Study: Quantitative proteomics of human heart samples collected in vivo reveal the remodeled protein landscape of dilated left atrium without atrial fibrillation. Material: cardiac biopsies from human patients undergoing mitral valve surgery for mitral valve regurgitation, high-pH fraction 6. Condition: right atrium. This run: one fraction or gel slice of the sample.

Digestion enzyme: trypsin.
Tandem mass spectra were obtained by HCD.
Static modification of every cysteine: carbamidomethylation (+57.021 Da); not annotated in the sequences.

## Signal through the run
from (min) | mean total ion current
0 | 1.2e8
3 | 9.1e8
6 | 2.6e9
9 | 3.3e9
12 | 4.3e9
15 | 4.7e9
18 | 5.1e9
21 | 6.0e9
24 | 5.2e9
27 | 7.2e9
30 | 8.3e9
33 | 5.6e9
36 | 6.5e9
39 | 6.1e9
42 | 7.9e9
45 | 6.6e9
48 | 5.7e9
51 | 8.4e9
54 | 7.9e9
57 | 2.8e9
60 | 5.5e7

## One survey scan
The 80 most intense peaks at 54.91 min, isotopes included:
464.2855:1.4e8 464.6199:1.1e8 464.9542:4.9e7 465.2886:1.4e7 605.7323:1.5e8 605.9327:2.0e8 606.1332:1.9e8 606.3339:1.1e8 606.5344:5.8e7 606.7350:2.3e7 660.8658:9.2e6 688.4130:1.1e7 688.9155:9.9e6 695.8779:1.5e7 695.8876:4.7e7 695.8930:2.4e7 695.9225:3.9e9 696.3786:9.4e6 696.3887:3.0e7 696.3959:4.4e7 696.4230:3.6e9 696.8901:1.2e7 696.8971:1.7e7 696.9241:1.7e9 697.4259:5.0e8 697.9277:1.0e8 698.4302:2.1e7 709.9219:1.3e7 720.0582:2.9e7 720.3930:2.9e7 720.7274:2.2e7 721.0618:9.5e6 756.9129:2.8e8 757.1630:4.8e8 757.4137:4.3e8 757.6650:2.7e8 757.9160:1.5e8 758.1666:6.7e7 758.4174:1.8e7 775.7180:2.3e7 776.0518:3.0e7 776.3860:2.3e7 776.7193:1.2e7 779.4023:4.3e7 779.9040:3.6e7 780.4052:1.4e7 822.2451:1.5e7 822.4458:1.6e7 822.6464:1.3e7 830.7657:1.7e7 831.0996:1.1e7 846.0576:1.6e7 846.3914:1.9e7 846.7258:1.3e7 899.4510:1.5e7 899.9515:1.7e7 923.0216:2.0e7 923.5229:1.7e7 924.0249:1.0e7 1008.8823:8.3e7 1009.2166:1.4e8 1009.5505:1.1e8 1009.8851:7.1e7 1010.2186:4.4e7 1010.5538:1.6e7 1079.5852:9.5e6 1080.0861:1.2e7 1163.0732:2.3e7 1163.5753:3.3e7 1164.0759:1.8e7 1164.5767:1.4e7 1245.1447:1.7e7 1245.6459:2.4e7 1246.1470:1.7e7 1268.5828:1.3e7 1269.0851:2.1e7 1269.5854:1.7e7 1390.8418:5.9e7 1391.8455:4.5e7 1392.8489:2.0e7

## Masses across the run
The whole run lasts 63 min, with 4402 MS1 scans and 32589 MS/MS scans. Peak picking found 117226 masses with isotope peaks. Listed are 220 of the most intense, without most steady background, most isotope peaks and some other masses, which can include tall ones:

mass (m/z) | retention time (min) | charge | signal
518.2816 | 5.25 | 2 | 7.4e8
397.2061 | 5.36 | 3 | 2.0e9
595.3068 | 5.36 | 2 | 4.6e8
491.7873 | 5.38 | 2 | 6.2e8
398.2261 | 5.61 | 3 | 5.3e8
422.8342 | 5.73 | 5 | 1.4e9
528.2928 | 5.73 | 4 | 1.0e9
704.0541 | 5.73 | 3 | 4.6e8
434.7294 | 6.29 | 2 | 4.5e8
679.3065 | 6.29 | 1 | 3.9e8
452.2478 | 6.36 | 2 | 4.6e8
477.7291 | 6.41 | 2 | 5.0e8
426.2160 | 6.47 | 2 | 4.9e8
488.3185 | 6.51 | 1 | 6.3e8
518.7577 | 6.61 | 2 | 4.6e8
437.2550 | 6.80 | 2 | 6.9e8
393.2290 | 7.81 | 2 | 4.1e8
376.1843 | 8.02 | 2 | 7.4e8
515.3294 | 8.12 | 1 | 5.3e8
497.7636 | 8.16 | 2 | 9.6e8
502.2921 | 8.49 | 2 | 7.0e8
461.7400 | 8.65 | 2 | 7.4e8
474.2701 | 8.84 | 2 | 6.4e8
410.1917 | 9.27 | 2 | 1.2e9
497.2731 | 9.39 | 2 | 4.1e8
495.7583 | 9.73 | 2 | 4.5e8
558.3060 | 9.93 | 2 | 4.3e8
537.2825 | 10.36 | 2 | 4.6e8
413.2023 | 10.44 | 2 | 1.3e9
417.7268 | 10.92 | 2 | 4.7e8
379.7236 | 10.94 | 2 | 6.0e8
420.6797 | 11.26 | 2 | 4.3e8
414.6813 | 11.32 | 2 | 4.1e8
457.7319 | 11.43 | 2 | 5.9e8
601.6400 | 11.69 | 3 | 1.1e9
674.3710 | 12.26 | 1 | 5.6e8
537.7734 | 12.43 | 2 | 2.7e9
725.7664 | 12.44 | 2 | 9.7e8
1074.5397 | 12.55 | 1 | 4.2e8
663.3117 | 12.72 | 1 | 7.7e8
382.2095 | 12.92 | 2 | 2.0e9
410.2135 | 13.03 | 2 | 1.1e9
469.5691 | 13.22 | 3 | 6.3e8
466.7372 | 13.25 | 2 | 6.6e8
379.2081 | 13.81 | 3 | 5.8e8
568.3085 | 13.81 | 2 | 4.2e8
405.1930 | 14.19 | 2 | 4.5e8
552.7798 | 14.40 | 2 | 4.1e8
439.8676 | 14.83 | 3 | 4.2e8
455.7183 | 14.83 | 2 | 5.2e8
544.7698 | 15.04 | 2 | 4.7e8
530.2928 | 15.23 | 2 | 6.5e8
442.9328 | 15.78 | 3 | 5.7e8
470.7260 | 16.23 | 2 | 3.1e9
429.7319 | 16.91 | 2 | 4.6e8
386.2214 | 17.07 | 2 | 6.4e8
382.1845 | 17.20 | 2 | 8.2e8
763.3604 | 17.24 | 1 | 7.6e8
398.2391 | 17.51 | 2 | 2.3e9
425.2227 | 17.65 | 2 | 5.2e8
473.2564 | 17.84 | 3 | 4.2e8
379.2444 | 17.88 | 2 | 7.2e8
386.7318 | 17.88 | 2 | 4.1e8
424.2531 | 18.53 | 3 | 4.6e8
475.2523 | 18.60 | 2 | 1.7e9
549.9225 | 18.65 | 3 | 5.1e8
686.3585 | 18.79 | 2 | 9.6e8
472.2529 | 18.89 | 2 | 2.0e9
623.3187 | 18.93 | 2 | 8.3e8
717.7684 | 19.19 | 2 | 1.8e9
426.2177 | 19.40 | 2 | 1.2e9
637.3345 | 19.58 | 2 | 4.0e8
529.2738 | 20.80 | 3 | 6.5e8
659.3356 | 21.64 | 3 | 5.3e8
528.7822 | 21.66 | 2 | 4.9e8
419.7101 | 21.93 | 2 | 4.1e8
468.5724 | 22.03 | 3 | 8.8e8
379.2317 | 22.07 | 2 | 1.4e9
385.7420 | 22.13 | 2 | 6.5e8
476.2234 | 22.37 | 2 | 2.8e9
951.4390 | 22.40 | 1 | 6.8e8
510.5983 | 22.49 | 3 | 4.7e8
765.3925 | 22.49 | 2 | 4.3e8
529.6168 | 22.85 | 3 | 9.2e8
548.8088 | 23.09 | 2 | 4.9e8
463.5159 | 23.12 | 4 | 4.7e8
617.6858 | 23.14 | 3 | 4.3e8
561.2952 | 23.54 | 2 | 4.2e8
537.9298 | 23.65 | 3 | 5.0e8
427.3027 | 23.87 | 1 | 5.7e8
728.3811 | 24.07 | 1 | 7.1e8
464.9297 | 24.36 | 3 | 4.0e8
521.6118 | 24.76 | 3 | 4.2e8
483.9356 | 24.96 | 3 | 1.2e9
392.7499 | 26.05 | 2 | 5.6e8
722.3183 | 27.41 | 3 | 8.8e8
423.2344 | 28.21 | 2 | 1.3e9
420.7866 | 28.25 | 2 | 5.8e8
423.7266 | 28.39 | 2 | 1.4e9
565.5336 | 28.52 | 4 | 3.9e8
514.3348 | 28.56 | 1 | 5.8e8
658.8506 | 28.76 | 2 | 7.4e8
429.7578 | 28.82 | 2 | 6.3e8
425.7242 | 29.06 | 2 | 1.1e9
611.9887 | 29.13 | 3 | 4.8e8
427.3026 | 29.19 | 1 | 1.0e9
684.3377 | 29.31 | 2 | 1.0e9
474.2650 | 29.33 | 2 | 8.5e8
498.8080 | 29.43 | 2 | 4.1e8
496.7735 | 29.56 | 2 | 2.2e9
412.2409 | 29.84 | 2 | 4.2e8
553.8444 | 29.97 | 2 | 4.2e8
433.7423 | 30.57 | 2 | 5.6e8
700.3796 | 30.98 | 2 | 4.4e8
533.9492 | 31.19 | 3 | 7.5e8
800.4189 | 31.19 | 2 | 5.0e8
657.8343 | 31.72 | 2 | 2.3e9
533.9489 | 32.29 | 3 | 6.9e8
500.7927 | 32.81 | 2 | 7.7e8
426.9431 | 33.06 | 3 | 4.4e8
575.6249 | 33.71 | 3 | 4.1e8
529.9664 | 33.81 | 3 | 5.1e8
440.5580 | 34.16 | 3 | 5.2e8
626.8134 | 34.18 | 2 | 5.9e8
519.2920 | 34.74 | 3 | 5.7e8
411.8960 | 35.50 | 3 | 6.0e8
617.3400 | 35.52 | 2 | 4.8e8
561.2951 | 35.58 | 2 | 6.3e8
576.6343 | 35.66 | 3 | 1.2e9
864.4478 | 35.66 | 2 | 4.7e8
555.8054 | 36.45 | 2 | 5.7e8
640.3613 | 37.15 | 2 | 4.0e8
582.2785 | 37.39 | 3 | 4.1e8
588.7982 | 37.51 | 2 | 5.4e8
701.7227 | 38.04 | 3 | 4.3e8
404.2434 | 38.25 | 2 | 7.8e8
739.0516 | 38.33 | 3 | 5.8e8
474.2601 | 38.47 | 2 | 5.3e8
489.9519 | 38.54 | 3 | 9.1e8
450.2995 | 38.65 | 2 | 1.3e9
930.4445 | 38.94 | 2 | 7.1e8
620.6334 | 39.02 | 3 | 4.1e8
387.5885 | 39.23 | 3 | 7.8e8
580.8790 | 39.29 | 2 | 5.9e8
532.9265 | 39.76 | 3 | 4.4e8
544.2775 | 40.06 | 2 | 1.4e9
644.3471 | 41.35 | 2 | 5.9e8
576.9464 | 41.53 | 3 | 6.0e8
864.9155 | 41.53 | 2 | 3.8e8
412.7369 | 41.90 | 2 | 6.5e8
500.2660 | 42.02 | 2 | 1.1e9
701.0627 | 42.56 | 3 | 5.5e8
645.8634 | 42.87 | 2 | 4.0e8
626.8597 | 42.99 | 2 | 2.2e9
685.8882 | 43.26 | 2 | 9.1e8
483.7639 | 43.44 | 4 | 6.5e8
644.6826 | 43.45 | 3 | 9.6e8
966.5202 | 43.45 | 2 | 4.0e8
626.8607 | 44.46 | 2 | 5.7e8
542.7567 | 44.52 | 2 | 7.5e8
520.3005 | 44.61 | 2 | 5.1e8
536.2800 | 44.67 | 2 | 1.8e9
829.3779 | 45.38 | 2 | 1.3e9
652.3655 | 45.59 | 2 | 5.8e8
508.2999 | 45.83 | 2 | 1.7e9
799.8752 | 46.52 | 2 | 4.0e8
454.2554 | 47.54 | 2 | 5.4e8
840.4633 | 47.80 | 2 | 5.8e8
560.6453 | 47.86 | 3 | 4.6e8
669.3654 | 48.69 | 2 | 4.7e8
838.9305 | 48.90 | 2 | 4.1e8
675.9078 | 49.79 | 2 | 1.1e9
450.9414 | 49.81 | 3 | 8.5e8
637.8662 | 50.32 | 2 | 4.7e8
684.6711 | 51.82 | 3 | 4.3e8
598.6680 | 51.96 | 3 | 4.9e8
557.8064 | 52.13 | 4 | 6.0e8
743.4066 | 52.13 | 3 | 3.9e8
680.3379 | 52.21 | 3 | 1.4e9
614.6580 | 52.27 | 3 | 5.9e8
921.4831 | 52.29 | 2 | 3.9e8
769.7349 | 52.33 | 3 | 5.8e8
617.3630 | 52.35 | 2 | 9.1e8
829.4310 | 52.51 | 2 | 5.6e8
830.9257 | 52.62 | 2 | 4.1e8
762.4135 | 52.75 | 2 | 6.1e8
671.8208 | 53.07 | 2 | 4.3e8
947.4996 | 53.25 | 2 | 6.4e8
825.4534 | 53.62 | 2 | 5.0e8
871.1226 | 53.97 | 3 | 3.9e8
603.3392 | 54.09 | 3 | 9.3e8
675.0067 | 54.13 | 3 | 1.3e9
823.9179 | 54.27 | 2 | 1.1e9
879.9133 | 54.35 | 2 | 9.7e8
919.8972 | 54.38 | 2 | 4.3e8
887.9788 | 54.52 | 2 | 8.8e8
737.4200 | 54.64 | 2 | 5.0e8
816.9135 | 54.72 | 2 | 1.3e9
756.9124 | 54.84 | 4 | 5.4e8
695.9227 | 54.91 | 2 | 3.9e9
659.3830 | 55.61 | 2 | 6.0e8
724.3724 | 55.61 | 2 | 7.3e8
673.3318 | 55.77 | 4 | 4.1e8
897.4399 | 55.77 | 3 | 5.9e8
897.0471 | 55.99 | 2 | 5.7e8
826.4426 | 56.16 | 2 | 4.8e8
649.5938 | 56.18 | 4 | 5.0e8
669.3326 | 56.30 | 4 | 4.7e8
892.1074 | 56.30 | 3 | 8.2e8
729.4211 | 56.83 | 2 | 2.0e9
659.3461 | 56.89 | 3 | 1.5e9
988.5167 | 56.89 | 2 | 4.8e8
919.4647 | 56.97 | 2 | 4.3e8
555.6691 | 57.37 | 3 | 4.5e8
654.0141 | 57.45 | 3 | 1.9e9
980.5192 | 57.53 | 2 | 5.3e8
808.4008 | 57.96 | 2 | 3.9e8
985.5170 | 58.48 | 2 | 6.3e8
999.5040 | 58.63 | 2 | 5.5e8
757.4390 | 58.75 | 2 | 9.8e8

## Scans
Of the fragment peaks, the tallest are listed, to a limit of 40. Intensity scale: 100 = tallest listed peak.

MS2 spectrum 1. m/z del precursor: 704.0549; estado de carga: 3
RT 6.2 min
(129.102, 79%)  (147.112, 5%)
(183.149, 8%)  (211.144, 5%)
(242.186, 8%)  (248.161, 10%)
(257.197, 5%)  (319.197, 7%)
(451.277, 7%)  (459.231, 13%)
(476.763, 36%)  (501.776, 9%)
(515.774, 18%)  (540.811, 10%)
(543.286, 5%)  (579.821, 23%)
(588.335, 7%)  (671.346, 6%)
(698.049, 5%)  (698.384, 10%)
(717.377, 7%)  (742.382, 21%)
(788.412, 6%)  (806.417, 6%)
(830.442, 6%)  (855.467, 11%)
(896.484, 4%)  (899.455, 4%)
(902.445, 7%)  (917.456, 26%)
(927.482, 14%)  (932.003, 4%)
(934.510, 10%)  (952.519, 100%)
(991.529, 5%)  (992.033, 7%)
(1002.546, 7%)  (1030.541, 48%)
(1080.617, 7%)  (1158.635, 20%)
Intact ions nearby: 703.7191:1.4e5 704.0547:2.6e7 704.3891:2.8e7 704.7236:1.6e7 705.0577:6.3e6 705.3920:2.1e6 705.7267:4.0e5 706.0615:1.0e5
Fragment matches: {"y1 +K": 147.112, "y2 +T": 248.161, "y3 +A": 319.197, "y5 +SH": 543.286, "y6 +Q": 671.346, "y7 +A": 742.382, "y8 +L": 855.467, "y9 +P": 952.519, "y9^2": 476.763, "y10 +K": 1080.617, "y10^2": 540.811, "y15^2": 830.442, "y17^2 +GH": 927.482, "y18^2 +K": 991.529, "b2 +KK": 257.197, "b2^2": 129.102, "b4 +GH": 451.277, "b5 +H": 588.335, "b6 +E": 717.377, "b7 +A": 788.412, "b8 +E": 917.456, "b8^2": 459.231, "b9 +I": 1030.541, "b9^2": 515.774, "b10 +K": 1158.635, "b10^2": 579.821, "b16^2": 896.484, "b17^2 +A": 932.003, "y9-H2O": 934.510, "a9": 1002.546, "prec-H2O^3": 698.049, "prec-NH3^3": 698.384, "int. PL-CO": 183.149, "int. PL": 211.144, "int. IK": 242.186, "y18^2 13C": 992.033}
Interpretation: KKGHHEAEIKPLAQSHATK
Confidence: tentative, 60%
Other possibilities: KKGHHEAELKPLAQSHATK, doubtful, 35%
Source protein: Myoglobin (MB, P02144)

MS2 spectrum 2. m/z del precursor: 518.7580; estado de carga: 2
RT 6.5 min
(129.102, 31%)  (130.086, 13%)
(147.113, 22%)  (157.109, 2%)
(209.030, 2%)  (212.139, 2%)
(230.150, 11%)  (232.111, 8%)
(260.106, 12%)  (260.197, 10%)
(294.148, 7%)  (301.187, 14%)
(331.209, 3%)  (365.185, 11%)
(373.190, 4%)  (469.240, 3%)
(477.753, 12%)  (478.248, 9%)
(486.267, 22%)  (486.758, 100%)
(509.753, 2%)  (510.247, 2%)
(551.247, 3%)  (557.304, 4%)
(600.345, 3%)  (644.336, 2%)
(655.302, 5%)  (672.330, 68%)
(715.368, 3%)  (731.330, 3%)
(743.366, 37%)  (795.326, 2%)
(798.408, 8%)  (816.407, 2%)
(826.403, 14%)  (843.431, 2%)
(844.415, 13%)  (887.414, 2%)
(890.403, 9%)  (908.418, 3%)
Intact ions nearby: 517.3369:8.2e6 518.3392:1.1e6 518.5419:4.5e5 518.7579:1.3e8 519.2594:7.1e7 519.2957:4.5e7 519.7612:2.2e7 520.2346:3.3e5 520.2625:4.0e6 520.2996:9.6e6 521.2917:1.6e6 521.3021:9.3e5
Fragment matches: {"y1 +K": 147.113, "y2 +M[+15.9949]": 294.148, "y3 +A": 365.185, "y5 +AD": 551.247, "b4": 486.267, "b5 +A": 557.304, "b6 +D": 672.330, "b7 +A": 743.366, "b8 +M[+15.9949]": 890.403, "y1-H2O": 129.102, "y1-NH3": 130.086, "y2-CH4SO": 230.150, "y3-CH4SO": 301.187, "y8-CH4SO": 816.407, "b4-NH3": 469.240, "b6-NH3": 655.302, "b8-CH4SO": 826.403, "a6": 644.336, "a7": 715.368, "prec-CH4SO^2": 486.758, "prec-H2O^2": 509.753, "prec-NH3^2": 510.247}
Interpretation: RLTDADAM[+15.9949]K
Confidence: confident, 99%
Source protein: ATP synthase F(1) complex subunit alpha, mitochondrial (ATP5F1A, P25705)

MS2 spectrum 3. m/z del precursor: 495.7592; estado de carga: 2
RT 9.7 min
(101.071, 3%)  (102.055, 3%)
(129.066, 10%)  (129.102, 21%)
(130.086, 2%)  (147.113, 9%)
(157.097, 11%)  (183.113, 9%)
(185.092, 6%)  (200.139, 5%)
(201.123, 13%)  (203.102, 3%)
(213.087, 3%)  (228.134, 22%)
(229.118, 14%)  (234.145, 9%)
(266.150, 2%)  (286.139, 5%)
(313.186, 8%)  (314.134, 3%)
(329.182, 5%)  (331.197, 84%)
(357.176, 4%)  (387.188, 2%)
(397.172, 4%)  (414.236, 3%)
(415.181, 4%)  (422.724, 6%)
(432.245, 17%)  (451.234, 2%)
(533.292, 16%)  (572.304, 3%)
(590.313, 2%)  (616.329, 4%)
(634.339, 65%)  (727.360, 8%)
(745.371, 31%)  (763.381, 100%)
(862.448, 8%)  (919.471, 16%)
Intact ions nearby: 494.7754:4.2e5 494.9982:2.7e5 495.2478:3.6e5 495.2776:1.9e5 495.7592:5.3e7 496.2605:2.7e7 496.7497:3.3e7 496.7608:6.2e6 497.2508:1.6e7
Fragment matches: {"y1 +K": 147.113, "y2 +S": 234.145, "y3 +P": 331.197, "y4 +T": 432.245, "y5 +T": 533.292, "y6 +T": 634.339, "y7 +E": 763.381, "y8 +V": 862.448, "y9 +G": 919.471, "b2 +AG": 129.066, "b3 +V": 228.134, "b4 +E": 357.176, "y1-H2O": 129.102, "y1-NH3": 130.086, "y3-H2O": 313.186, "y4-H2O": 414.236, "y6-H2O": 616.329, "y7-H2O": 745.371, "y8-H2O^2": 422.724, "y9-H2O^2": 451.234, "a2": 101.071, "a3": 200.139, "a4": 329.182, "int. GV": 157.097, "int. PS": 185.092, "int. VE-CO": 201.123, "int. TT": 203.102, "int. VE": 229.118, "int. GVE": 286.139, "int. GVET": 387.188, "E immonium": 102.055}
Interpretation: AGVETTTPSK
Confidence: confident, 99%
Source protein: Immunoglobulin lambda constant 2 (IGLC2, P0DOY2) (or a close relative)

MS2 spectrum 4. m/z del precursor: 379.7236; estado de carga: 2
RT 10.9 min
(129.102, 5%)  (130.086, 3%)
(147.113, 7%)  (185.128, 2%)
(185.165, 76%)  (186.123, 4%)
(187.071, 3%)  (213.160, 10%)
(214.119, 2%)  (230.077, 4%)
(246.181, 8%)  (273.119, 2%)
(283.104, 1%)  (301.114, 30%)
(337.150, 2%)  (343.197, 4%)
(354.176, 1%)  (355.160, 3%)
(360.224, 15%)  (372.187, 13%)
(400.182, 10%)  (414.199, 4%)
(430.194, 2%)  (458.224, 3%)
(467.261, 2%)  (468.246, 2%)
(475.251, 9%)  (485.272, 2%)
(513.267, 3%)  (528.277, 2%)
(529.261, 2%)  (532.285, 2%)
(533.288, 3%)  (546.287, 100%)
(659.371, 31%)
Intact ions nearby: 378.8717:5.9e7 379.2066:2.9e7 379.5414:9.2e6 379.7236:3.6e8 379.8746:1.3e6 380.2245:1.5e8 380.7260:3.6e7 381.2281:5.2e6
Fragment matches: {"y1 +K": 147.113, "y2 +V": 246.181, "y3 +N": 360.224, "y4 +D": 475.251, "y5 +A": 546.287, "y6 +I": 659.371, "b2 +VI": 213.160, "b5 +ADN": 513.267, "y1-H2O": 129.102, "y1-NH3": 130.086, "y3-NH3": 343.197, "y4-NH3": 458.224, "y5-H2O": 528.277, "y5-NH3": 529.261, "a2": 185.165, "a5": 485.272, "int. IA": 185.128, "int. NV-CO": 186.123, "int. AD": 187.071, "int. NV": 214.119, "int. DN": 230.077, "int. ADN": 301.114, "int. ADNV": 400.182, "int. IADN": 414.199}
Interpretation: VIADNVK
Confidence: confident, 99%
Source protein: Triosephosphate isomerase (TPI1, P60174)

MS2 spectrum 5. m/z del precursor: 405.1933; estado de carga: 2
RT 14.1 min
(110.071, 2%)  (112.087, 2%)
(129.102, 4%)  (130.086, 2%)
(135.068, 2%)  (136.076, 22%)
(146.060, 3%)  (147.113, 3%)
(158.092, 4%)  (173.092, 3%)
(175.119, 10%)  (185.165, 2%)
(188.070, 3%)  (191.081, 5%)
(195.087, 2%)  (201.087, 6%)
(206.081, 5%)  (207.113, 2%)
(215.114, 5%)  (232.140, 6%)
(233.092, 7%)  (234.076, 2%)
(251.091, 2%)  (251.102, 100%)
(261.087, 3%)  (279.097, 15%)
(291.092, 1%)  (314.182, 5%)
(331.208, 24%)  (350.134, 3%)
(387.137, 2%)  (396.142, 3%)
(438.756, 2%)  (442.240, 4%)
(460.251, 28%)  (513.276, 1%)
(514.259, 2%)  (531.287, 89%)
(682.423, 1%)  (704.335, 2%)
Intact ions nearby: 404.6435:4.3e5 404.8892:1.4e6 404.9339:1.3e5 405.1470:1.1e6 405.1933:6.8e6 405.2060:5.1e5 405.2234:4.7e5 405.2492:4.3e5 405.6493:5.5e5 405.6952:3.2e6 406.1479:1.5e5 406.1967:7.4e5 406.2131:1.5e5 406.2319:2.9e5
Fragment matches: {"y1 +R": 175.119, "y2 +G": 232.140, "y3 +V": 331.208, "y4 +E": 460.251, "y5 +A": 531.287, "b2 +DY": 279.097, "b3 +A": 350.134, "y1-NH3": 158.092, "y2-NH3": 215.114, "y3-NH3": 314.182, "y4-H2O": 442.240, "y5-H2O": 513.276, "y5-NH3": 514.259, "b2-H2O": 261.087, "a2": 251.102, "int. AE-CO": 173.092, "int. AE": 201.087, "R-NH3 immonium": 112.087, "Y immonium": 136.076}
Interpretation: DYAEVGR
Confidence: confident, 99%
Source protein: Haptoglobin (HP, P00738)

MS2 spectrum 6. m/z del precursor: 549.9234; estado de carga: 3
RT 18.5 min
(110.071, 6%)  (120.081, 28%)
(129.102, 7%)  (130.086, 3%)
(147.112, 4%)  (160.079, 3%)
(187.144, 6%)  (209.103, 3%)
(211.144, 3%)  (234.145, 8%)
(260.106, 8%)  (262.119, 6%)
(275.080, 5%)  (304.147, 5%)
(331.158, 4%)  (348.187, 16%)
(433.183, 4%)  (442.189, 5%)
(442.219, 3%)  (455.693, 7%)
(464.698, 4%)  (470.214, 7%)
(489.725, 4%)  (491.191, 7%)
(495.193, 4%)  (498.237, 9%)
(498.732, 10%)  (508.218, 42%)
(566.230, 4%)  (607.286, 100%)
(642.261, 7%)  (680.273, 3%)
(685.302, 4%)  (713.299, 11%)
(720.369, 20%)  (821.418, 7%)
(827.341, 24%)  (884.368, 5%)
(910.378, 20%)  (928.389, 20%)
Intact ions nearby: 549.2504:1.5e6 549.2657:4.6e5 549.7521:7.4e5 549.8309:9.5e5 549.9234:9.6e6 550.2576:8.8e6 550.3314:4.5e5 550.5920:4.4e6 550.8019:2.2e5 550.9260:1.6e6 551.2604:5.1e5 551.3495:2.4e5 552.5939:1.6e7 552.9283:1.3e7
Fragment matches: {"y1 +K": 147.112, "y2 +S": 234.145, "y3 +N": 348.187, "y4 +C": 508.218, "y5 +V": 607.286, "y5^2": 304.147, "y6 +I": 720.369, "y7 +T": 821.418, "b2 +FN": 262.119, "b4 +AH": 470.214, "b6 +GD": 642.261, "b7 +A": 713.299, "b8 +N": 827.341, "b9 +T": 928.389, "b9^2": 464.698, "y1-H2O": 129.102, "y1-NH3": 130.086, "y3-NH3": 331.158, "y4-NH3": 491.191, "b9-H2O": 910.378, "b9-H2O^2": 455.693, "a4": 442.219, "a7": 685.302, "int. AH": 209.103, "int. VC": 260.106, "int. CN": 275.080, "H immonium": 110.071, "F immonium": 120.081}
Interpretation: FNAHGDANTIVCNSK
Confidence: confident, 99%
Source protein: Galectin-1 (LGALS1, P09382)

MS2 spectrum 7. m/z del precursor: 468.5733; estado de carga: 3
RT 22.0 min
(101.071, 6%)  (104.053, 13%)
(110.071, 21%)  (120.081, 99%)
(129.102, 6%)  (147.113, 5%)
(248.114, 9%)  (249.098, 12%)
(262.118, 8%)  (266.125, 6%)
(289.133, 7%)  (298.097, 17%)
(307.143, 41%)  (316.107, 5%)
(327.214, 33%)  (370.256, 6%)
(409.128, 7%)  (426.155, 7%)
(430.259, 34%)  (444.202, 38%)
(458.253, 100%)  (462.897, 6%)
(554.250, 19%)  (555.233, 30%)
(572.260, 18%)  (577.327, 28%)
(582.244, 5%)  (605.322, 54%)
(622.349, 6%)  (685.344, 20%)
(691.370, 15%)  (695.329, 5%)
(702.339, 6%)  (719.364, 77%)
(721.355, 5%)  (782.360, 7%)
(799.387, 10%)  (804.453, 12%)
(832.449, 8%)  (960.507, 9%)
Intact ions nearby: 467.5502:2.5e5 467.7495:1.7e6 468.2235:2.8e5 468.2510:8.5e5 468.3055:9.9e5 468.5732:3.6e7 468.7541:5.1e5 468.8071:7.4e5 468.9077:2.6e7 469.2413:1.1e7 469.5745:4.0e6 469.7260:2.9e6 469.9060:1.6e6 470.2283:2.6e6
Fragment matches: {"y1 +K": 147.113, "y2 +C": 307.143, "y3 +H": 444.202, "y4 +Q": 572.260, "y5 +I": 685.344, "y6 +N": 799.387, "b3 +RLG": 327.214, "b4 +M": 458.253, "b5 +F": 605.322, "b6 +N": 719.364, "b7 +I": 832.449, "b8 +Q": 960.507, "y1-H2O": 129.102, "y2-H2O": 289.133, "y4-H2O": 554.250, "y4-NH3": 555.233, "y6-NH3": 782.360, "b6-NH3": 702.339, "a4": 430.259, "a5": 577.327, "a6": 691.370, "a7": 804.453, "prec-NH3^3": 462.897, "int. FN": 262.118, "int. QH": 266.125, "int. HC": 298.097, "int. QHC": 426.155, "Q immonium": 101.071, "M immonium": 104.053, "H immonium": 110.071, "F immonium": 120.081}
Interpretation: RLGMFNIQHCK
Confidence: confident, 99%
Source protein: Alpha-1-antitrypsin (SERPINA1, P01009)

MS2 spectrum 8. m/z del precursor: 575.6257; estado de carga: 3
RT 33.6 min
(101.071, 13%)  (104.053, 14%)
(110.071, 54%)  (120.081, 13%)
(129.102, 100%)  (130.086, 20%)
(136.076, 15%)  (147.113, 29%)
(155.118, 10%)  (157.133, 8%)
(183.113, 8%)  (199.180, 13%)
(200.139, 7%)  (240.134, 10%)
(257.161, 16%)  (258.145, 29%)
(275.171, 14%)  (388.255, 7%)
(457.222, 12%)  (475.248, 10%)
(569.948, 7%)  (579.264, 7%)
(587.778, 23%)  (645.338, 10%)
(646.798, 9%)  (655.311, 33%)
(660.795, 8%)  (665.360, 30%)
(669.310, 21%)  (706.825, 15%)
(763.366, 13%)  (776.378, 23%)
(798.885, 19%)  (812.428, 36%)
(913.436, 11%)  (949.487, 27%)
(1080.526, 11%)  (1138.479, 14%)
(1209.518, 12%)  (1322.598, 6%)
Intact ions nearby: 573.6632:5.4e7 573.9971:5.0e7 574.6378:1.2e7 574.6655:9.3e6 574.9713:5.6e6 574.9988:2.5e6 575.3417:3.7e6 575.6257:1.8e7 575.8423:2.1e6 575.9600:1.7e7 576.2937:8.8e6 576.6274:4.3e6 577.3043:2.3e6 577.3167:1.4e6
Fragment matches: {"y1 +K": 147.113, "y2 +Q": 275.171, "y3 +I": 388.255, "y6 +GGY": 665.360, "y7 +F": 812.428, "y8 +H": 949.487, "y8^2": 475.248, "y9 +M": 1080.526, "y12^2 +SNM": 706.825, "y13^2 +L": 763.366, "y14^2 +A": 798.885, "b2 +KA": 200.139, "b6": 645.338, "b7 +M": 776.378, "b8 +H": 913.436, "b8^2": 457.222, "b11^2 +FGG": 587.778, "b12^2 +Y": 669.310, "y1-H2O": 129.102, "y1-NH3": 130.086, "y2-H2O": 257.161, "y2-NH3": 258.145, "b2-NH3": 183.113, "b11-NH3^2": 579.264, "b12-NH3^2": 660.795, "prec-NH3^3": 569.948, "Q immonium": 101.071, "M immonium": 104.053, "H immonium": 110.071, "F immonium": 120.081, "Y immonium": 136.076}
Interpretation: KALSNMMHFGGYIQK
Confidence: confident, 99%
Source protein: Troponin T, cardiac muscle (TNNT2, P45379)

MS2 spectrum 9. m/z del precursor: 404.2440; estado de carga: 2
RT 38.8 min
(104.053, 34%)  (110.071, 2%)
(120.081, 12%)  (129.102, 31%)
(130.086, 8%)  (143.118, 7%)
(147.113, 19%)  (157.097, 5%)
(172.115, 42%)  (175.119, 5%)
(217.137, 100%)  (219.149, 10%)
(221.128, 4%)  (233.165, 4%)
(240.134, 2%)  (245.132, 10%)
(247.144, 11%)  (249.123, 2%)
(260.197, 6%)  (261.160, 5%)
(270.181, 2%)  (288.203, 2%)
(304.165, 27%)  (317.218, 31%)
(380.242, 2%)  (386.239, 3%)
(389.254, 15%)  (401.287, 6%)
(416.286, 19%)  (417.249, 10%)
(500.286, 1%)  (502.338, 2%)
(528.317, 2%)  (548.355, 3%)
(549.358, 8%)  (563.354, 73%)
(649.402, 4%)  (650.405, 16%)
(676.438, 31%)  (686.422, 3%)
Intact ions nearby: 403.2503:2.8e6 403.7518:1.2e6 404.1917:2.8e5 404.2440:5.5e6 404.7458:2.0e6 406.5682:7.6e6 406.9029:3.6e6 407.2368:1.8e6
Fragment matches: {"y1 +K": 147.113, "y2 +I": 260.197, "y3 +G": 317.218, "y4 +V": 416.286, "y5 +F": 563.354, "y6 +I": 676.438, "b2 +MI": 245.132, "y1-H2O": 129.102, "y1-NH3": 130.086, "a2": 217.137, "int. VG": 157.097, "int. FV-CO": 219.149, "int. IF-CO": 233.165, "int. FV": 247.144, "int. IF": 261.160, "int. VGI": 270.181, "int. FVG": 304.165, "int. IFVG": 417.249, "M immonium": 104.053, "F immonium": 120.081}
Interpretation: MIFVGIK
Confidence: confident, 99%
Source protein: Cytochrome c (CYCS, P99999)

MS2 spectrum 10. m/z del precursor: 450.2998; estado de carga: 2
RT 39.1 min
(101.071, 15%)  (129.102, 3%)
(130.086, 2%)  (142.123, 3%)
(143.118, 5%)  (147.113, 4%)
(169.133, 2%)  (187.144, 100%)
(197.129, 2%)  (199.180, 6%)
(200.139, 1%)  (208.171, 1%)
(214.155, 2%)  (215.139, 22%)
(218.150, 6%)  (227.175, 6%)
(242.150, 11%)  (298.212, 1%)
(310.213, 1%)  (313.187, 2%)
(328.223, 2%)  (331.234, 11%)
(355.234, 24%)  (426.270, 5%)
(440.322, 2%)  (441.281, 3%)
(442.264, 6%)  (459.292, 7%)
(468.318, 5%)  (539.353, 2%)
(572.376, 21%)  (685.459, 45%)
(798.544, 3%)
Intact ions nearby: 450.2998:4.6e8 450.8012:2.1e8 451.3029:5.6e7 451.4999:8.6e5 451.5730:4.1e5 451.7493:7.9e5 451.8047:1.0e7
Fragment matches: {"y1 +K": 147.113, "y2 +A": 218.150, "y3 +I": 331.234, "y4 +Q": 459.292, "y5 +L": 572.376, "y6 +L": 685.459, "y7 +L": 798.544, "b2 +TL": 215.139, "b3 +L": 328.223, "y1-H2O": 129.102, "y1-NH3": 130.086, "y2-H2O": 200.139, "y4-H2O": 441.281, "y4-NH3": 442.264, "b2-H2O": 197.129, "b3-H2O": 310.213, "a2": 187.144, "int. LL-CO": 199.180, "int. LQ-CO": 214.155, "int. LL": 227.175, "int. LQ": 242.150, "int. QIA": 313.187, "int. LLQ": 355.234, "int. LQIA": 426.270, "int. LLLQ": 468.318, "Q immonium": 101.071}
Interpretation: TLLLQIAK
Confidence: confident, 99%
Source protein: Troponin I, cardiac muscle (TNNI3, P19429)

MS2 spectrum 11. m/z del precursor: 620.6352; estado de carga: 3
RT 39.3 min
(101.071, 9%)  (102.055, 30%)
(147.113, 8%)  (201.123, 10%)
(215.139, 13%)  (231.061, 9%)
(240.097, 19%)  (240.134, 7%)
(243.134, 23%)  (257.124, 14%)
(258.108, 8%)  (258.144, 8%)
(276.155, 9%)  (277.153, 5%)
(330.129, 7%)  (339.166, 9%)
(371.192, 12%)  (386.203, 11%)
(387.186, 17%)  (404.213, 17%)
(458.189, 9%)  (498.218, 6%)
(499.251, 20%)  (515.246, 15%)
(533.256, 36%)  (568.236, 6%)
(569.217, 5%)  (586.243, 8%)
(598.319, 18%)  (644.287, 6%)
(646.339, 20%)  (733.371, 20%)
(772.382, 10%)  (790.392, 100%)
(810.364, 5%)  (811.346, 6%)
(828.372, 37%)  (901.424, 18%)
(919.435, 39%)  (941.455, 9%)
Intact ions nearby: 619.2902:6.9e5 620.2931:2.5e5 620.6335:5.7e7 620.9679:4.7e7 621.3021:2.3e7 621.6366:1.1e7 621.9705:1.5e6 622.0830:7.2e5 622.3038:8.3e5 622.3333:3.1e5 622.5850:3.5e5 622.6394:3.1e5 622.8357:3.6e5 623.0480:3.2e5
Fragment matches: {"y1 +K": 147.113, "y2 +E": 276.155, "y3 +Q": 404.213, "y4 +E": 533.256, "y5 +L": 646.339, "y6 +S": 733.371, "y7 +G": 790.392, "y8 +E": 919.435, "b2 +LE": 243.134, "b3 +Q": 371.192, "b4 +Q": 499.251, "b5 +V": 598.319, "b7 +DD": 828.372, "b8 +L": 941.455, "y2-H2O": 258.144, "y3-H2O": 386.203, "y3-NH3": 387.186, "y4-H2O": 515.246, "y7-H2O": 772.382, "y8-H2O": 901.424, "b7-H2O": 810.364, "b7-NH3": 811.346, "a2": 215.139, "int. SL": 201.123, "int. DD": 231.061, "int. EQ-H2O": 240.097, "int. QQ": 257.124, "int. EQ": 258.108, "int. VDD": 330.129, "int. QVDD": 458.189, "Q immonium": 101.071, "E immonium": 102.055}
Interpretation: LEQQVDDLEGSLEQEK
Confidence: confident, 99%
Source protein: Myosin-6 (MYH6, P13533) (or a close relative)

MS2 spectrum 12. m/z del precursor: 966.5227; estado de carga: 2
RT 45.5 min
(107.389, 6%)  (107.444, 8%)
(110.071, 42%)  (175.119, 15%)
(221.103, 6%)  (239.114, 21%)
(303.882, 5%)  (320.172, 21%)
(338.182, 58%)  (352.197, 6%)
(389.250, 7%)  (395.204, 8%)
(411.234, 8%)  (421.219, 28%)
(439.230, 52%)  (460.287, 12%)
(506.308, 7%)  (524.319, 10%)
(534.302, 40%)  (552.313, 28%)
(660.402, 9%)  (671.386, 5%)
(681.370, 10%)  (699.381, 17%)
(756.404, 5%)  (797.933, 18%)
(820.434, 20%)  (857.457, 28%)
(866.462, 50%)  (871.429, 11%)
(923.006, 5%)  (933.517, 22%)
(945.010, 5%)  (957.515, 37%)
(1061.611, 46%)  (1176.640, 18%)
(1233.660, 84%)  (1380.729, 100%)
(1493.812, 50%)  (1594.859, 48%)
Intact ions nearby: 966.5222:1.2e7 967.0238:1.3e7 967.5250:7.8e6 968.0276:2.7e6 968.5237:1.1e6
Fragment matches: {"y1 +R": 175.119, "y3 +TL": 389.250, "y4 +A": 460.287, "y6 +TV": 660.402, "y7 +C": 820.434, "y8 +L": 933.517, "y9 +K": 1061.611, "y10 +D": 1176.640, "y11 +G": 1233.660, "y12 +F": 1380.729, "y13 +L": 1493.812, "y14 +T": 1594.859, "y14^2": 797.933, "y15^2 +H": 866.462, "y16^2 +L": 923.006, "b3 +SLH": 338.182, "b4 +T": 439.230, "b5 +L": 552.313, "b6 +F": 699.381, "b7 +G": 756.404, "b8 +D": 871.429, "y15-H2O^2": 857.457, "b3-H2O": 320.172, "b4-H2O": 421.219, "b5-H2O": 534.302, "b6-H2O": 681.370, "a4": 411.234, "a5": 524.319, "a6": 671.386, "prec-H2O^2": 957.515, "int. HT-H2O": 221.103, "int. HT": 239.114, "int. LHT": 352.197, "H immonium": 110.071}
Interpretation: SLHTLFGDKLCTVATLR
Confidence: confident, 99%
Source protein: Albumin (ALB, P02768)

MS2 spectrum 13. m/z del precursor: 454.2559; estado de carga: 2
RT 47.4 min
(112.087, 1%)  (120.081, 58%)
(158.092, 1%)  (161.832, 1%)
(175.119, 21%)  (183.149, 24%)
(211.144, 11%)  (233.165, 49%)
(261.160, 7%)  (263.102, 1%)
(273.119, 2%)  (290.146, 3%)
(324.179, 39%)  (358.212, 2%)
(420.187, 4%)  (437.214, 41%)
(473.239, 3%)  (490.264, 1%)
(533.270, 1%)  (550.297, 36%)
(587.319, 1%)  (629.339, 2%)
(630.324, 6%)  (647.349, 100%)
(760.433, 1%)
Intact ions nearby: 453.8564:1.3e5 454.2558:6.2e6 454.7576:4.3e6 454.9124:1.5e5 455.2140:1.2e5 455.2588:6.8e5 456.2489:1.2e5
Fragment matches: {"y1 +R": 175.119, "y2 +D": 290.146, "y3 +F": 437.214, "y4 +L": 550.297, "y5 +P": 647.349, "y5^2": 324.179, "y6 +L": 760.433, "b2 +FL": 261.160, "b3 +P": 358.212, "y1-NH3": 158.092, "y2-NH3": 273.119, "y3-NH3": 420.187, "y4-NH3": 533.270, "y5-H2O": 629.339, "y5-NH3": 630.324, "a2": 233.165, "int. LP-CO": 183.149, "int. LP": 211.144, "int. FD": 263.102, "int. PLFD": 473.239, "R-NH3 immonium": 112.087, "F immonium": 120.081}
Interpretation: FLPLFDR
Confidence: confident, 99%
Source protein: 10 kDa heat shock protein, mitochondrial (HSPE1, P61604)

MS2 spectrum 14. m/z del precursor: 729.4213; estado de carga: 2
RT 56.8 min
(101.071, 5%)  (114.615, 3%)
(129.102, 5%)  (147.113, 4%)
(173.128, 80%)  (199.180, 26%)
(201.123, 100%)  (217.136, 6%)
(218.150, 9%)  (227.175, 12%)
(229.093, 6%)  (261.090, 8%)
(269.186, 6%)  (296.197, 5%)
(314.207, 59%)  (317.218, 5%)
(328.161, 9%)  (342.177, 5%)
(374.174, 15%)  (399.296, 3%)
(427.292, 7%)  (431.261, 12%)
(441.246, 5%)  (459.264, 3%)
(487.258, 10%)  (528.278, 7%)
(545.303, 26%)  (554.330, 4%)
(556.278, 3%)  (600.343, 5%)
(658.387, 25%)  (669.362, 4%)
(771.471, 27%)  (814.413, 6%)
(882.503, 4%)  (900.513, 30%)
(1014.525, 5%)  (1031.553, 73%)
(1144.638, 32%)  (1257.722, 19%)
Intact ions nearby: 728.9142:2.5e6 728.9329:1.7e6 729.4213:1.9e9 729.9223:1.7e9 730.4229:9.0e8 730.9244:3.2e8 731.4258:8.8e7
Fragment matches: {"y1 +K": 147.113, "y2 +A": 218.150, "y3 +V": 317.218, "y4 +N": 431.261, "y5 +N": 545.303, "y6 +I": 658.387, "y7 +L": 771.471, "y8 +E": 900.513, "y9 +M": 1031.553, "y10 +I": 1144.638, "y11 +L": 1257.722, "b2 +TV": 201.123, "b3 +L": 314.207, "b4 +I": 427.292, "y1-H2O": 129.102, "y5-NH3": 528.278, "y8-H2O": 882.503, "y9-NH3": 1014.525, "b3-H2O": 296.197, "b6-H2O": 669.362, "a2": 173.128, "a4": 399.296, "int. LI-CO": 199.180, "int. LI": 227.175, "int. NN": 229.093, "int. ME": 261.090, "int. NNV": 328.161, "int. INN": 342.177, "int. IME": 374.174, "int. INNV": 441.246, "int. LIME": 487.258}
Interpretation: TVLIMELINNVAK
Confidence: confident, 99%
Source protein: ATP synthase F(1) complex subunit beta, mitochondrial (ATP5F1B, P06576)

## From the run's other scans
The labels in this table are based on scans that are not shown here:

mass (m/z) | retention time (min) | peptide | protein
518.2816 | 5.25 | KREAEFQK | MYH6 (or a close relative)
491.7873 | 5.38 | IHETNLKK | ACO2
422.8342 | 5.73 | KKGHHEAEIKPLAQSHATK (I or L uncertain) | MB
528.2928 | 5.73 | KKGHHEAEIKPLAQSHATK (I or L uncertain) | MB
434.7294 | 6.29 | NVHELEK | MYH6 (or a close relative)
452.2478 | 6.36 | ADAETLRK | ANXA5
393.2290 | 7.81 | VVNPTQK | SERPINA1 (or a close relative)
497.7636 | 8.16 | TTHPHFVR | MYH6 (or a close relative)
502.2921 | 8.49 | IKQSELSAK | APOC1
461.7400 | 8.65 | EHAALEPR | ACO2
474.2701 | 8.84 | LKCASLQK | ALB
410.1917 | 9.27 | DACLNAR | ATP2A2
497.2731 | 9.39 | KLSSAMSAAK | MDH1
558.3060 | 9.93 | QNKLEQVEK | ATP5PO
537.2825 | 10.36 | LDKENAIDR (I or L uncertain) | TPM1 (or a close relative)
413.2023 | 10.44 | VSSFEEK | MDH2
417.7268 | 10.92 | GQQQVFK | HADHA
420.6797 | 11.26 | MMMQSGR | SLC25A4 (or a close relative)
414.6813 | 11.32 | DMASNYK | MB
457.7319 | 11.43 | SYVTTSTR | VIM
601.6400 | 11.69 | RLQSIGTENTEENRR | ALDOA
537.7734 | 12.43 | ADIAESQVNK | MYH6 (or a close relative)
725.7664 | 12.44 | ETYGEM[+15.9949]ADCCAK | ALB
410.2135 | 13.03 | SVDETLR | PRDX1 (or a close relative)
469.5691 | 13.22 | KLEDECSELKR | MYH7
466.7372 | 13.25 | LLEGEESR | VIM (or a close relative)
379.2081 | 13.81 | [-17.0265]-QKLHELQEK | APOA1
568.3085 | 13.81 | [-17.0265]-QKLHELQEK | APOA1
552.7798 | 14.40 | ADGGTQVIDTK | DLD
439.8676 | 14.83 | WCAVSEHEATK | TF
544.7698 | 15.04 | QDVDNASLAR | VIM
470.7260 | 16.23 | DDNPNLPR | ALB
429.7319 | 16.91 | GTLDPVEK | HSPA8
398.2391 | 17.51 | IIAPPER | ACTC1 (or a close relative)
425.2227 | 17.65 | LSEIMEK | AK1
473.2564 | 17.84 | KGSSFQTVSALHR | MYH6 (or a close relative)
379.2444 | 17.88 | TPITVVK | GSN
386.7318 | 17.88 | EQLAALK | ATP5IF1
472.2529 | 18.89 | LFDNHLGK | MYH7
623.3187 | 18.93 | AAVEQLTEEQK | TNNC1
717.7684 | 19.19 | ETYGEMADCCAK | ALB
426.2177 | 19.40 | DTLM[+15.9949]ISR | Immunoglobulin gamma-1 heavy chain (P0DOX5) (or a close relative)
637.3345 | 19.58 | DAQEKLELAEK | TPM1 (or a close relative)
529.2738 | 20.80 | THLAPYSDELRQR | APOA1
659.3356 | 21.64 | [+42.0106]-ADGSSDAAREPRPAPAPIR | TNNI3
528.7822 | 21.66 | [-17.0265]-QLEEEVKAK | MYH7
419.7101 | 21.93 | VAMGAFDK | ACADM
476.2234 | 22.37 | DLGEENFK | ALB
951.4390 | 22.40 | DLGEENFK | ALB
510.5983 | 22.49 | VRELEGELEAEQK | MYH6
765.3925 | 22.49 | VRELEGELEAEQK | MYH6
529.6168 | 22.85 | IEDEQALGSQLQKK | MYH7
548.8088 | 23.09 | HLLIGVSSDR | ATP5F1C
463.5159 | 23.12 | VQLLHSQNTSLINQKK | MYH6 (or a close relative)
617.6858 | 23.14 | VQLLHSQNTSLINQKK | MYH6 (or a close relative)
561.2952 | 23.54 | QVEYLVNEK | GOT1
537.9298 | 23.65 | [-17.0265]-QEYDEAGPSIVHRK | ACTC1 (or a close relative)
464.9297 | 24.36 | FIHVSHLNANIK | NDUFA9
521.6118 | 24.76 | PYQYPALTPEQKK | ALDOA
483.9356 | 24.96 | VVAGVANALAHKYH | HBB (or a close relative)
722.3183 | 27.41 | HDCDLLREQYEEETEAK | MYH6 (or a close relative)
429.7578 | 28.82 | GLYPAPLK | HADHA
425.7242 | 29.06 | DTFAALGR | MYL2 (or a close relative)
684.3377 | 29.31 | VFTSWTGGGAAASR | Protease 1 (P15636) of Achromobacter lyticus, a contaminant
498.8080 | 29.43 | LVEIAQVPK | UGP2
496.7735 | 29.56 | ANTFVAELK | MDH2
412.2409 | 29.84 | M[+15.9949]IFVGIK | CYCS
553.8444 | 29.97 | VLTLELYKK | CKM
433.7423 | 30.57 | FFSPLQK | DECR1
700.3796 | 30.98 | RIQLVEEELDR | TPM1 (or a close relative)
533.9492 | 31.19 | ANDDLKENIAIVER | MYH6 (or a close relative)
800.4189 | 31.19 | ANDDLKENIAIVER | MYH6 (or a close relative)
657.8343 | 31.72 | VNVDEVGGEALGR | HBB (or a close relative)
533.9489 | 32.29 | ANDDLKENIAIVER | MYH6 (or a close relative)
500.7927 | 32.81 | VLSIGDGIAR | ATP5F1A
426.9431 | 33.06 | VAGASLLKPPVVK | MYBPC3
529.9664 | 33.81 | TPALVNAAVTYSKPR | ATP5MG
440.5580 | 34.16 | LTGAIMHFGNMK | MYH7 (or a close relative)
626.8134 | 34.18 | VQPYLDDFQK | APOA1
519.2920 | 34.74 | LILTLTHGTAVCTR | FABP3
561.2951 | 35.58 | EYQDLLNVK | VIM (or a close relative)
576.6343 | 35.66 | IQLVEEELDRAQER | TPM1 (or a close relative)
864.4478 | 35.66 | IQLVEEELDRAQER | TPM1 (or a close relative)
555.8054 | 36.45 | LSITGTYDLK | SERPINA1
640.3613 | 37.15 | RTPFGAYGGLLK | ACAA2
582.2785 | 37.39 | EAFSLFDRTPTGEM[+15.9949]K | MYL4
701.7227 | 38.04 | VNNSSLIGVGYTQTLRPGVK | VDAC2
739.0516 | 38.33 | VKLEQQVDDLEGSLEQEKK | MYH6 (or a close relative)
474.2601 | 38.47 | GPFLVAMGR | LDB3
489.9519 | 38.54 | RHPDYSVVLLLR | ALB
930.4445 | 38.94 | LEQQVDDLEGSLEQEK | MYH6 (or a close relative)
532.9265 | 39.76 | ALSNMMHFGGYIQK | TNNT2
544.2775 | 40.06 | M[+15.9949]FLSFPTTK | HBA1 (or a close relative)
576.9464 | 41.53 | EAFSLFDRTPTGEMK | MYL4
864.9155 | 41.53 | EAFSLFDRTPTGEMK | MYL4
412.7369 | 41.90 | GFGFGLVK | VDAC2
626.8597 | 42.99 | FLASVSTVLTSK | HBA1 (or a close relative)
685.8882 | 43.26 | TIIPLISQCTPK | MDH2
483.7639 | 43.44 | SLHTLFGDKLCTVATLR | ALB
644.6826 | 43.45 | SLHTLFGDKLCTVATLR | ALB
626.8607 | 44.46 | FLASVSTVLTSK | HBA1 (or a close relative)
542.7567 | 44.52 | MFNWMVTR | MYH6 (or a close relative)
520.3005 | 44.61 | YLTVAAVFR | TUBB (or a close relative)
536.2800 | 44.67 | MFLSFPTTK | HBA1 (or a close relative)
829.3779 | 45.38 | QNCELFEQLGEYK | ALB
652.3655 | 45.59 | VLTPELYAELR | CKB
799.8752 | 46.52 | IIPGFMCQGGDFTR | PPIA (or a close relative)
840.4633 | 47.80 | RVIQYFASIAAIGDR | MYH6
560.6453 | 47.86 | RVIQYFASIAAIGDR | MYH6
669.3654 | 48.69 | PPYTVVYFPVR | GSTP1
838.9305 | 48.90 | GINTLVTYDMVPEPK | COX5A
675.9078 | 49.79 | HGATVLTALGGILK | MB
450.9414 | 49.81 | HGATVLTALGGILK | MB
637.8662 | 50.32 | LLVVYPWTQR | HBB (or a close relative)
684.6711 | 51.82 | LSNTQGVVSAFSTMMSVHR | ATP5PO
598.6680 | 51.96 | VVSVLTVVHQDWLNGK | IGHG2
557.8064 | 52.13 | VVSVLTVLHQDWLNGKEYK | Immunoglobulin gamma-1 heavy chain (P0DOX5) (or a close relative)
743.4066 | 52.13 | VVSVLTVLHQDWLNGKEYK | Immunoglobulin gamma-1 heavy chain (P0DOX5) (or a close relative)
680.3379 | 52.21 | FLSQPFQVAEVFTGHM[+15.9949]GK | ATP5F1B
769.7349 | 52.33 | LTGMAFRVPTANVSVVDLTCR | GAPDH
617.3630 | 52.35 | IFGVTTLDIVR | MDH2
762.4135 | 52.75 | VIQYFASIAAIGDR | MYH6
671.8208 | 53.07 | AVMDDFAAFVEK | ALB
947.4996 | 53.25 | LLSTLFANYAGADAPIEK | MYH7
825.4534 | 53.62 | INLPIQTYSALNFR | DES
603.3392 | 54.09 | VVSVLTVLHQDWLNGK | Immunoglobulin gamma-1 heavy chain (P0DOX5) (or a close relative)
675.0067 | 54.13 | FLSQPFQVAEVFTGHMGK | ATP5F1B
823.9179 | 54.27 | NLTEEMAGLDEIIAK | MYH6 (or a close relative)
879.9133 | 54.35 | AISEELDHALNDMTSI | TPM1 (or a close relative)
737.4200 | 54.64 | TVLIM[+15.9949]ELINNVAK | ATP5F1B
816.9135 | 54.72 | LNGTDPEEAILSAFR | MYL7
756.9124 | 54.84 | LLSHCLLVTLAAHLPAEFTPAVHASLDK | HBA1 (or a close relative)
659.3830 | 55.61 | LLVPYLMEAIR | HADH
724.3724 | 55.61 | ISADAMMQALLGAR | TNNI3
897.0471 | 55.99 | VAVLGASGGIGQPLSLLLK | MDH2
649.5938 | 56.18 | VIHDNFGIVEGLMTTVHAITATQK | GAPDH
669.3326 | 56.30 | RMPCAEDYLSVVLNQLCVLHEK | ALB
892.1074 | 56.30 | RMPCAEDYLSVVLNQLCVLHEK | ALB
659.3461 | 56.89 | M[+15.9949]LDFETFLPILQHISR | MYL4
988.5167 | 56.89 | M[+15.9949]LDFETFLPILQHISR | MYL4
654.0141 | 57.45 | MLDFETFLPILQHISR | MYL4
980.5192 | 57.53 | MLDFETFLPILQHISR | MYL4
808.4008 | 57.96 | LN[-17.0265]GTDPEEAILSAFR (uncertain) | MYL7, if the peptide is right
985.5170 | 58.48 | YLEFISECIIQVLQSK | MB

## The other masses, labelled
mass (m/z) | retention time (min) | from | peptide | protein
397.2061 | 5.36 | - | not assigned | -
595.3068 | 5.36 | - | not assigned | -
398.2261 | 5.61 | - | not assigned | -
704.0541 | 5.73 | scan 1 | KKGHHEAEIKPLAQSHATK (I or L uncertain) | MB
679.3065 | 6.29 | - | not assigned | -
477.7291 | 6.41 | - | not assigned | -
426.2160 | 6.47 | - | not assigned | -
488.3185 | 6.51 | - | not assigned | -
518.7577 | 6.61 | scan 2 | RLTDADAM[+15.9949]K | ATP5F1A
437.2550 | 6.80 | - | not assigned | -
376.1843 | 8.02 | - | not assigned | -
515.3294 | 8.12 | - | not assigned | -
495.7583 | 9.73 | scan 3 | AGVETTTPSK | IGLC2 (or a close relative)
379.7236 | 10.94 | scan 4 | VIADNVK | TPI1
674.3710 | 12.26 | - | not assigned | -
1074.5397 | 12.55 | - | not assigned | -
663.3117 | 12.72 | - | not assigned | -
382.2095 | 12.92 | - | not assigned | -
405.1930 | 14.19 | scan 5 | DYAEVGR | HP
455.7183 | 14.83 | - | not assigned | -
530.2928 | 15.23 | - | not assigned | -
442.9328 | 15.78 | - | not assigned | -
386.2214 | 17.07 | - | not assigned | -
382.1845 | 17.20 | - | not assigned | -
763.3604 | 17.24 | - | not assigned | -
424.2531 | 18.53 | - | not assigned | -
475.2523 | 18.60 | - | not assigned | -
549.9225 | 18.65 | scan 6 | FNAHGDANTIVCNSK | LGALS1
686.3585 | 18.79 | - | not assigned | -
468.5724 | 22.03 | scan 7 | RLGMFNIQHCK | SERPINA1
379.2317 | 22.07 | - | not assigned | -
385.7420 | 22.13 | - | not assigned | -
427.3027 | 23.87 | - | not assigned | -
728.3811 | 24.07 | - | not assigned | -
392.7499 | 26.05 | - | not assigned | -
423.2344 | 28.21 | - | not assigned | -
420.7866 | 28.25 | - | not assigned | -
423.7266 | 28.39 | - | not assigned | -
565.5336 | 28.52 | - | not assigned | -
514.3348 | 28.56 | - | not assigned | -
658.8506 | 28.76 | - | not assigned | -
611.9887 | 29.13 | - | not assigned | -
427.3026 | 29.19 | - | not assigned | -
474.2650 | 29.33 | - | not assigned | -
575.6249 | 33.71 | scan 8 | KALSNMMHFGGYIQK | TNNT2
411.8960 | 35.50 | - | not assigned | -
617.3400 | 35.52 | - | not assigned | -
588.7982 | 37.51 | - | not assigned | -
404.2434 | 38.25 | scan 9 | MIFVGIK | CYCS
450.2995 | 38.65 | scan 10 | TLLLQIAK | TNNI3
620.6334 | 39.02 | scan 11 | LEQQVDDLEGSLEQEK | MYH6 (or a close relative)
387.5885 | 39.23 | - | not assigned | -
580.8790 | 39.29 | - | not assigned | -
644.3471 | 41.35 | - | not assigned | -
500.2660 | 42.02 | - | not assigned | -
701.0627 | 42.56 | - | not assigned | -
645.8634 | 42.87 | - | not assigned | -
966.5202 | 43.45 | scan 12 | SLHTLFGDKLCTVATLR | ALB
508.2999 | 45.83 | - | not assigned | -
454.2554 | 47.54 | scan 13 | FLPLFDR | HSPE1
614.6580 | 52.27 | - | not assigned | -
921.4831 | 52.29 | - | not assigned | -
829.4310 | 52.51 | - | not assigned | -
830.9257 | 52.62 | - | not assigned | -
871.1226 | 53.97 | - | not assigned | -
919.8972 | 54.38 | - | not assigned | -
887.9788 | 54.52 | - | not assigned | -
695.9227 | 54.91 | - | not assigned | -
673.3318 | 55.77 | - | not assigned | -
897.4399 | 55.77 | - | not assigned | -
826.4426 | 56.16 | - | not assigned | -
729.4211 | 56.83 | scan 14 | TVLIMELINNVAK | ATP5F1B
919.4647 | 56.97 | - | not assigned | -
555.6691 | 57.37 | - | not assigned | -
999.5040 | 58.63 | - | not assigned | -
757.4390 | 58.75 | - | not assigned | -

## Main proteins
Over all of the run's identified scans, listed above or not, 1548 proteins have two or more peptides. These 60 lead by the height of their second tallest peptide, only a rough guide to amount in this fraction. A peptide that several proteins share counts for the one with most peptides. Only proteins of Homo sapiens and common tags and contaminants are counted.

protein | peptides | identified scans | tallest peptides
Albumin (ALB, P02768) | 96 | 391 | 3.1e9 2.8e9 1.8e9
Actin, alpha cardiac muscle 1 (ACTC1, P68032) (or a close relative) | 30 | 120 | 2.7e9 2.3e9 6.2e8
Hemoglobin subunit alpha (HBA1, P69905) | 15 | 91 | 2.2e9 1.8e9 5.4e8
ATP synthase F(1) complex subunit beta, mitochondrial (ATP5F1B, P06576) | 22 | 59 | 2.0e9 1.8e9 5.6e8
Malate dehydrogenase, mitochondrial (MDH2, P40926) | 15 | 42 | 2.2e9 1.3e9 9.1e8
Hemoglobin subunit beta (HBB, P68871) | 19 | 86 | 2.3e9 1.2e9 4.7e8
Myosin-6 (MYH6, P13533) | 189 | 613 | 2.7e9 1.1e9 9.6e8
Myoglobin (MB, P02144) | 24 | 128 | 1.4e9 1.1e9 6.3e8
Tropomyosin alpha-1 chain (TPM1, P09493) | 39 | 107 | 1.2e9 9.7e8 7.3e8
Immunoglobulin gamma-1 heavy chain (P0DOX5) | 17 | 73 | 1.2e9 9.3e8 6.0e8
Myosin-7 (MYH7, P12883) | 51 | 154 | 2.0e9 9.2e8 6.4e8
Troponin I, cardiac muscle (TNNI3, P19429) | 15 | 72 | 1.3e9 7.3e8 5.3e8
Vimentin (VIM, P08670) | 33 | 53 | 6.6e8 6.3e8 5.9e8
Aconitate hydratase, mitochondrial (ACO2, Q99798) | 30 | 53 | 7.4e8 6.2e8 3.0e8
Troponin C, slow skeletal and cardiac muscles (TNNC1, P63316) | 4 | 6 | 8.3e8 6.2e8 3.6e7
Myosin light chain 4 (MYL4, P12829) | 15 | 45 | 1.9e9 6.0e8 9.9e7
Apolipoprotein A-I (APOA1, P02647) | 18 | 26 | 6.5e8 5.9e8 5.8e8
Glyceraldehyde-3-phosphate dehydrogenase (GAPDH, P04406) | 25 | 51 | 6.2e8 5.8e8 1.9e8
Fatty acid-binding protein, heart (FABP3, P05413) | 13 | 71 | 6.5e8 5.7e8 8.7e7
Alpha-1-antitrypsin (SERPINA1, P01009) | 21 | 66 | 8.8e8 5.7e8 4.1e8
Trifunctional enzyme subunit alpha, mitochondrial (HADHA, P40939) | 28 | 60 | 6.3e8 5.7e8 4.7e8
ATP synthase F(1) complex subunit alpha, mitochondrial (ATP5F1A, P25705) | 27 | 88 | 7.7e8 5.0e8 4.6e8
Tubulin beta chain (TUBB, P07437) | 18 | 46 | 5.1e8 4.6e8 4.4e8
ADP/ATP translocase 1 (SLC25A4, P12235) | 26 | 65 | 7.0e8 4.4e8 4.3e8
ATP synthase peripheral stalk subunit OSCP, mitochondrial (ATP5PO, P48047) | 10 | 25 | 4.3e8 4.3e8 2.5e8
Non-selective voltage-gated ion channel VDAC2 (VDAC2, P45880) | 9 | 12 | 6.5e8 4.3e8 7.2e7
Fructose-bisphosphate aldolase A (ALDOA, P04075) | 21 | 56 | 1.1e9 4.2e8 7.3e7
Triosephosphate isomerase (TPI1, P60174) | 11 | 17 | 6.0e8 4.2e8 2.1e8
Troponin T, cardiac muscle (TNNT2, P45379) | 9 | 61 | 4.4e8 4.1e8 8.5e7
Malate dehydrogenase, cytoplasmic (MDH1, P40925) | 10 | 21 | 1.1e9 4.1e8 2.8e8
Dihydrolipoyl dehydrogenase, mitochondrial (DLD, P09622) | 16 | 31 | 4.1e8 3.8e8 1.9e8
Immunoglobulin lambda constant 2 (IGLC2, P0DOY2) (or a close relative) | 7 | 21 | 4.5e8 3.7e8 1.2e8
Annexin A5 (ANXA5, P08758) | 8 | 11 | 4.6e8 3.7e8 1.7e8
2-oxoglutarate dehydrogenase complex component E1 (OGDH, Q02218) | 32 | 51 | 3.7e8 3.6e8 3.1e8
Heat shock cognate 71 kDa protein (HSPA8, P11142) | 16 | 40 | 4.6e8 3.6e8 2.6e8
All-trans-retinol dehydrogenase [NAD(+)] ADH1B (ADH1B, P00325) | 14 | 26 | 3.8e8 3.6e8 2.3e8
Heat shock protein beta-1 (HSPB1, P04792) | 11 | 20 | 4.4e8 3.5e8 2.5e8
Aspartate aminotransferase, mitochondrial (GOT2, P00505) | 20 | 46 | 3.6e8 3.2e8 3.1e8
Adenylate kinase isoenzyme 1 (AK1, P00568) | 11 | 24 | 5.2e8 3.2e8 3.2e8
Aspartate aminotransferase, cytoplasmic (GOT1, P17174) | 18 | 31 | 4.2e8 3.1e8 2.3e8
L-lactate dehydrogenase A chain (LDHA, P00338) | 10 | 19 | 3.4e8 3.1e8 2.8e8
Cytochrome b-c1 complex subunit 2, mitochondrial (UQCRC2, P22695) | 5 | 11 | 4.9e8 3.1e8 6.2e7
Cytochrome c (CYCS, P99999) | 10 | 23 | 7.8e8 3.0e8 8.0e7
Glutathione S-transferase P (GSTP1, P09211) | 6 | 9 | 4.7e8 2.9e8 1.4e7
NAD(P) transhydrogenase, mitochondrial (NNT, Q13423) | 27 | 70 | 3.5e8 2.8e8 2.2e8
Creatine kinase M-type (CKM, P06732) | 31 | 69 | 4.2e8 2.7e8 2.4e8
Succinate dehydrogenase [ubiquinone] flavoprotein subunit, mitochondrial (SDHA, P31040) | 16 | 19 | 5.2e8 2.7e8 2.5e8
Hexokinase-1 (HK1, P19367) | 26 | 42 | 3.3e8 2.6e8 1.8e8
Myosin regulatory light chain 2, ventricular/cardiac muscle isoform (MYL2, P10916) | 6 | 13 | 1.1e9 2.6e8 3.9e7
Isoform 6 of Tropomyosin alpha-1 chain (TPM1, P09493-6) | 4 | 8 | 3.6e8 2.6e8 1.9e8
Very long-chain specific acyl-CoA dehydrogenase, mitochondrial (ACADVL, P49748) | 19 | 51 | 3.3e8 2.5e8 1.3e8
Immunoglobulin kappa constant (IGKC, P01834) | 9 | 27 | 3.7e8 2.5e8 1.9e8
Haptoglobin (HP, P00738) | 9 | 16 | 4.5e8 2.5e8 2.0e7
Cytochrome b-c1 complex subunit 6, mitochondrial (UQCRH, P07919) | 3 | 4 | 3.0e8 2.5e8 3.3e6
Serotransferrin (TF, P02787) | 28 | 62 | 4.2e8 2.4e8 2.4e8
Gelsolin (GSN, P06396) | 15 | 28 | 7.2e8 2.4e8 1.4e8
Apolipoprotein C-I (APOC1, P02654) | 3 | 6 | 7.0e8 2.4e8 4.8e7
Desmin (DES, P17661) | 18 | 38 | 5.0e8 2.3e8 2.3e8
Myosin-binding protein C, cardiac-type (MYBPC3, Q14896) | 33 | 76 | 4.4e8 2.2e8 1.6e8
ATP synthase F(0) complex subunit g, mitochondrial (ATP5MG, O75964) | 5 | 10 | 5.1e8 2.2e8 1.9e8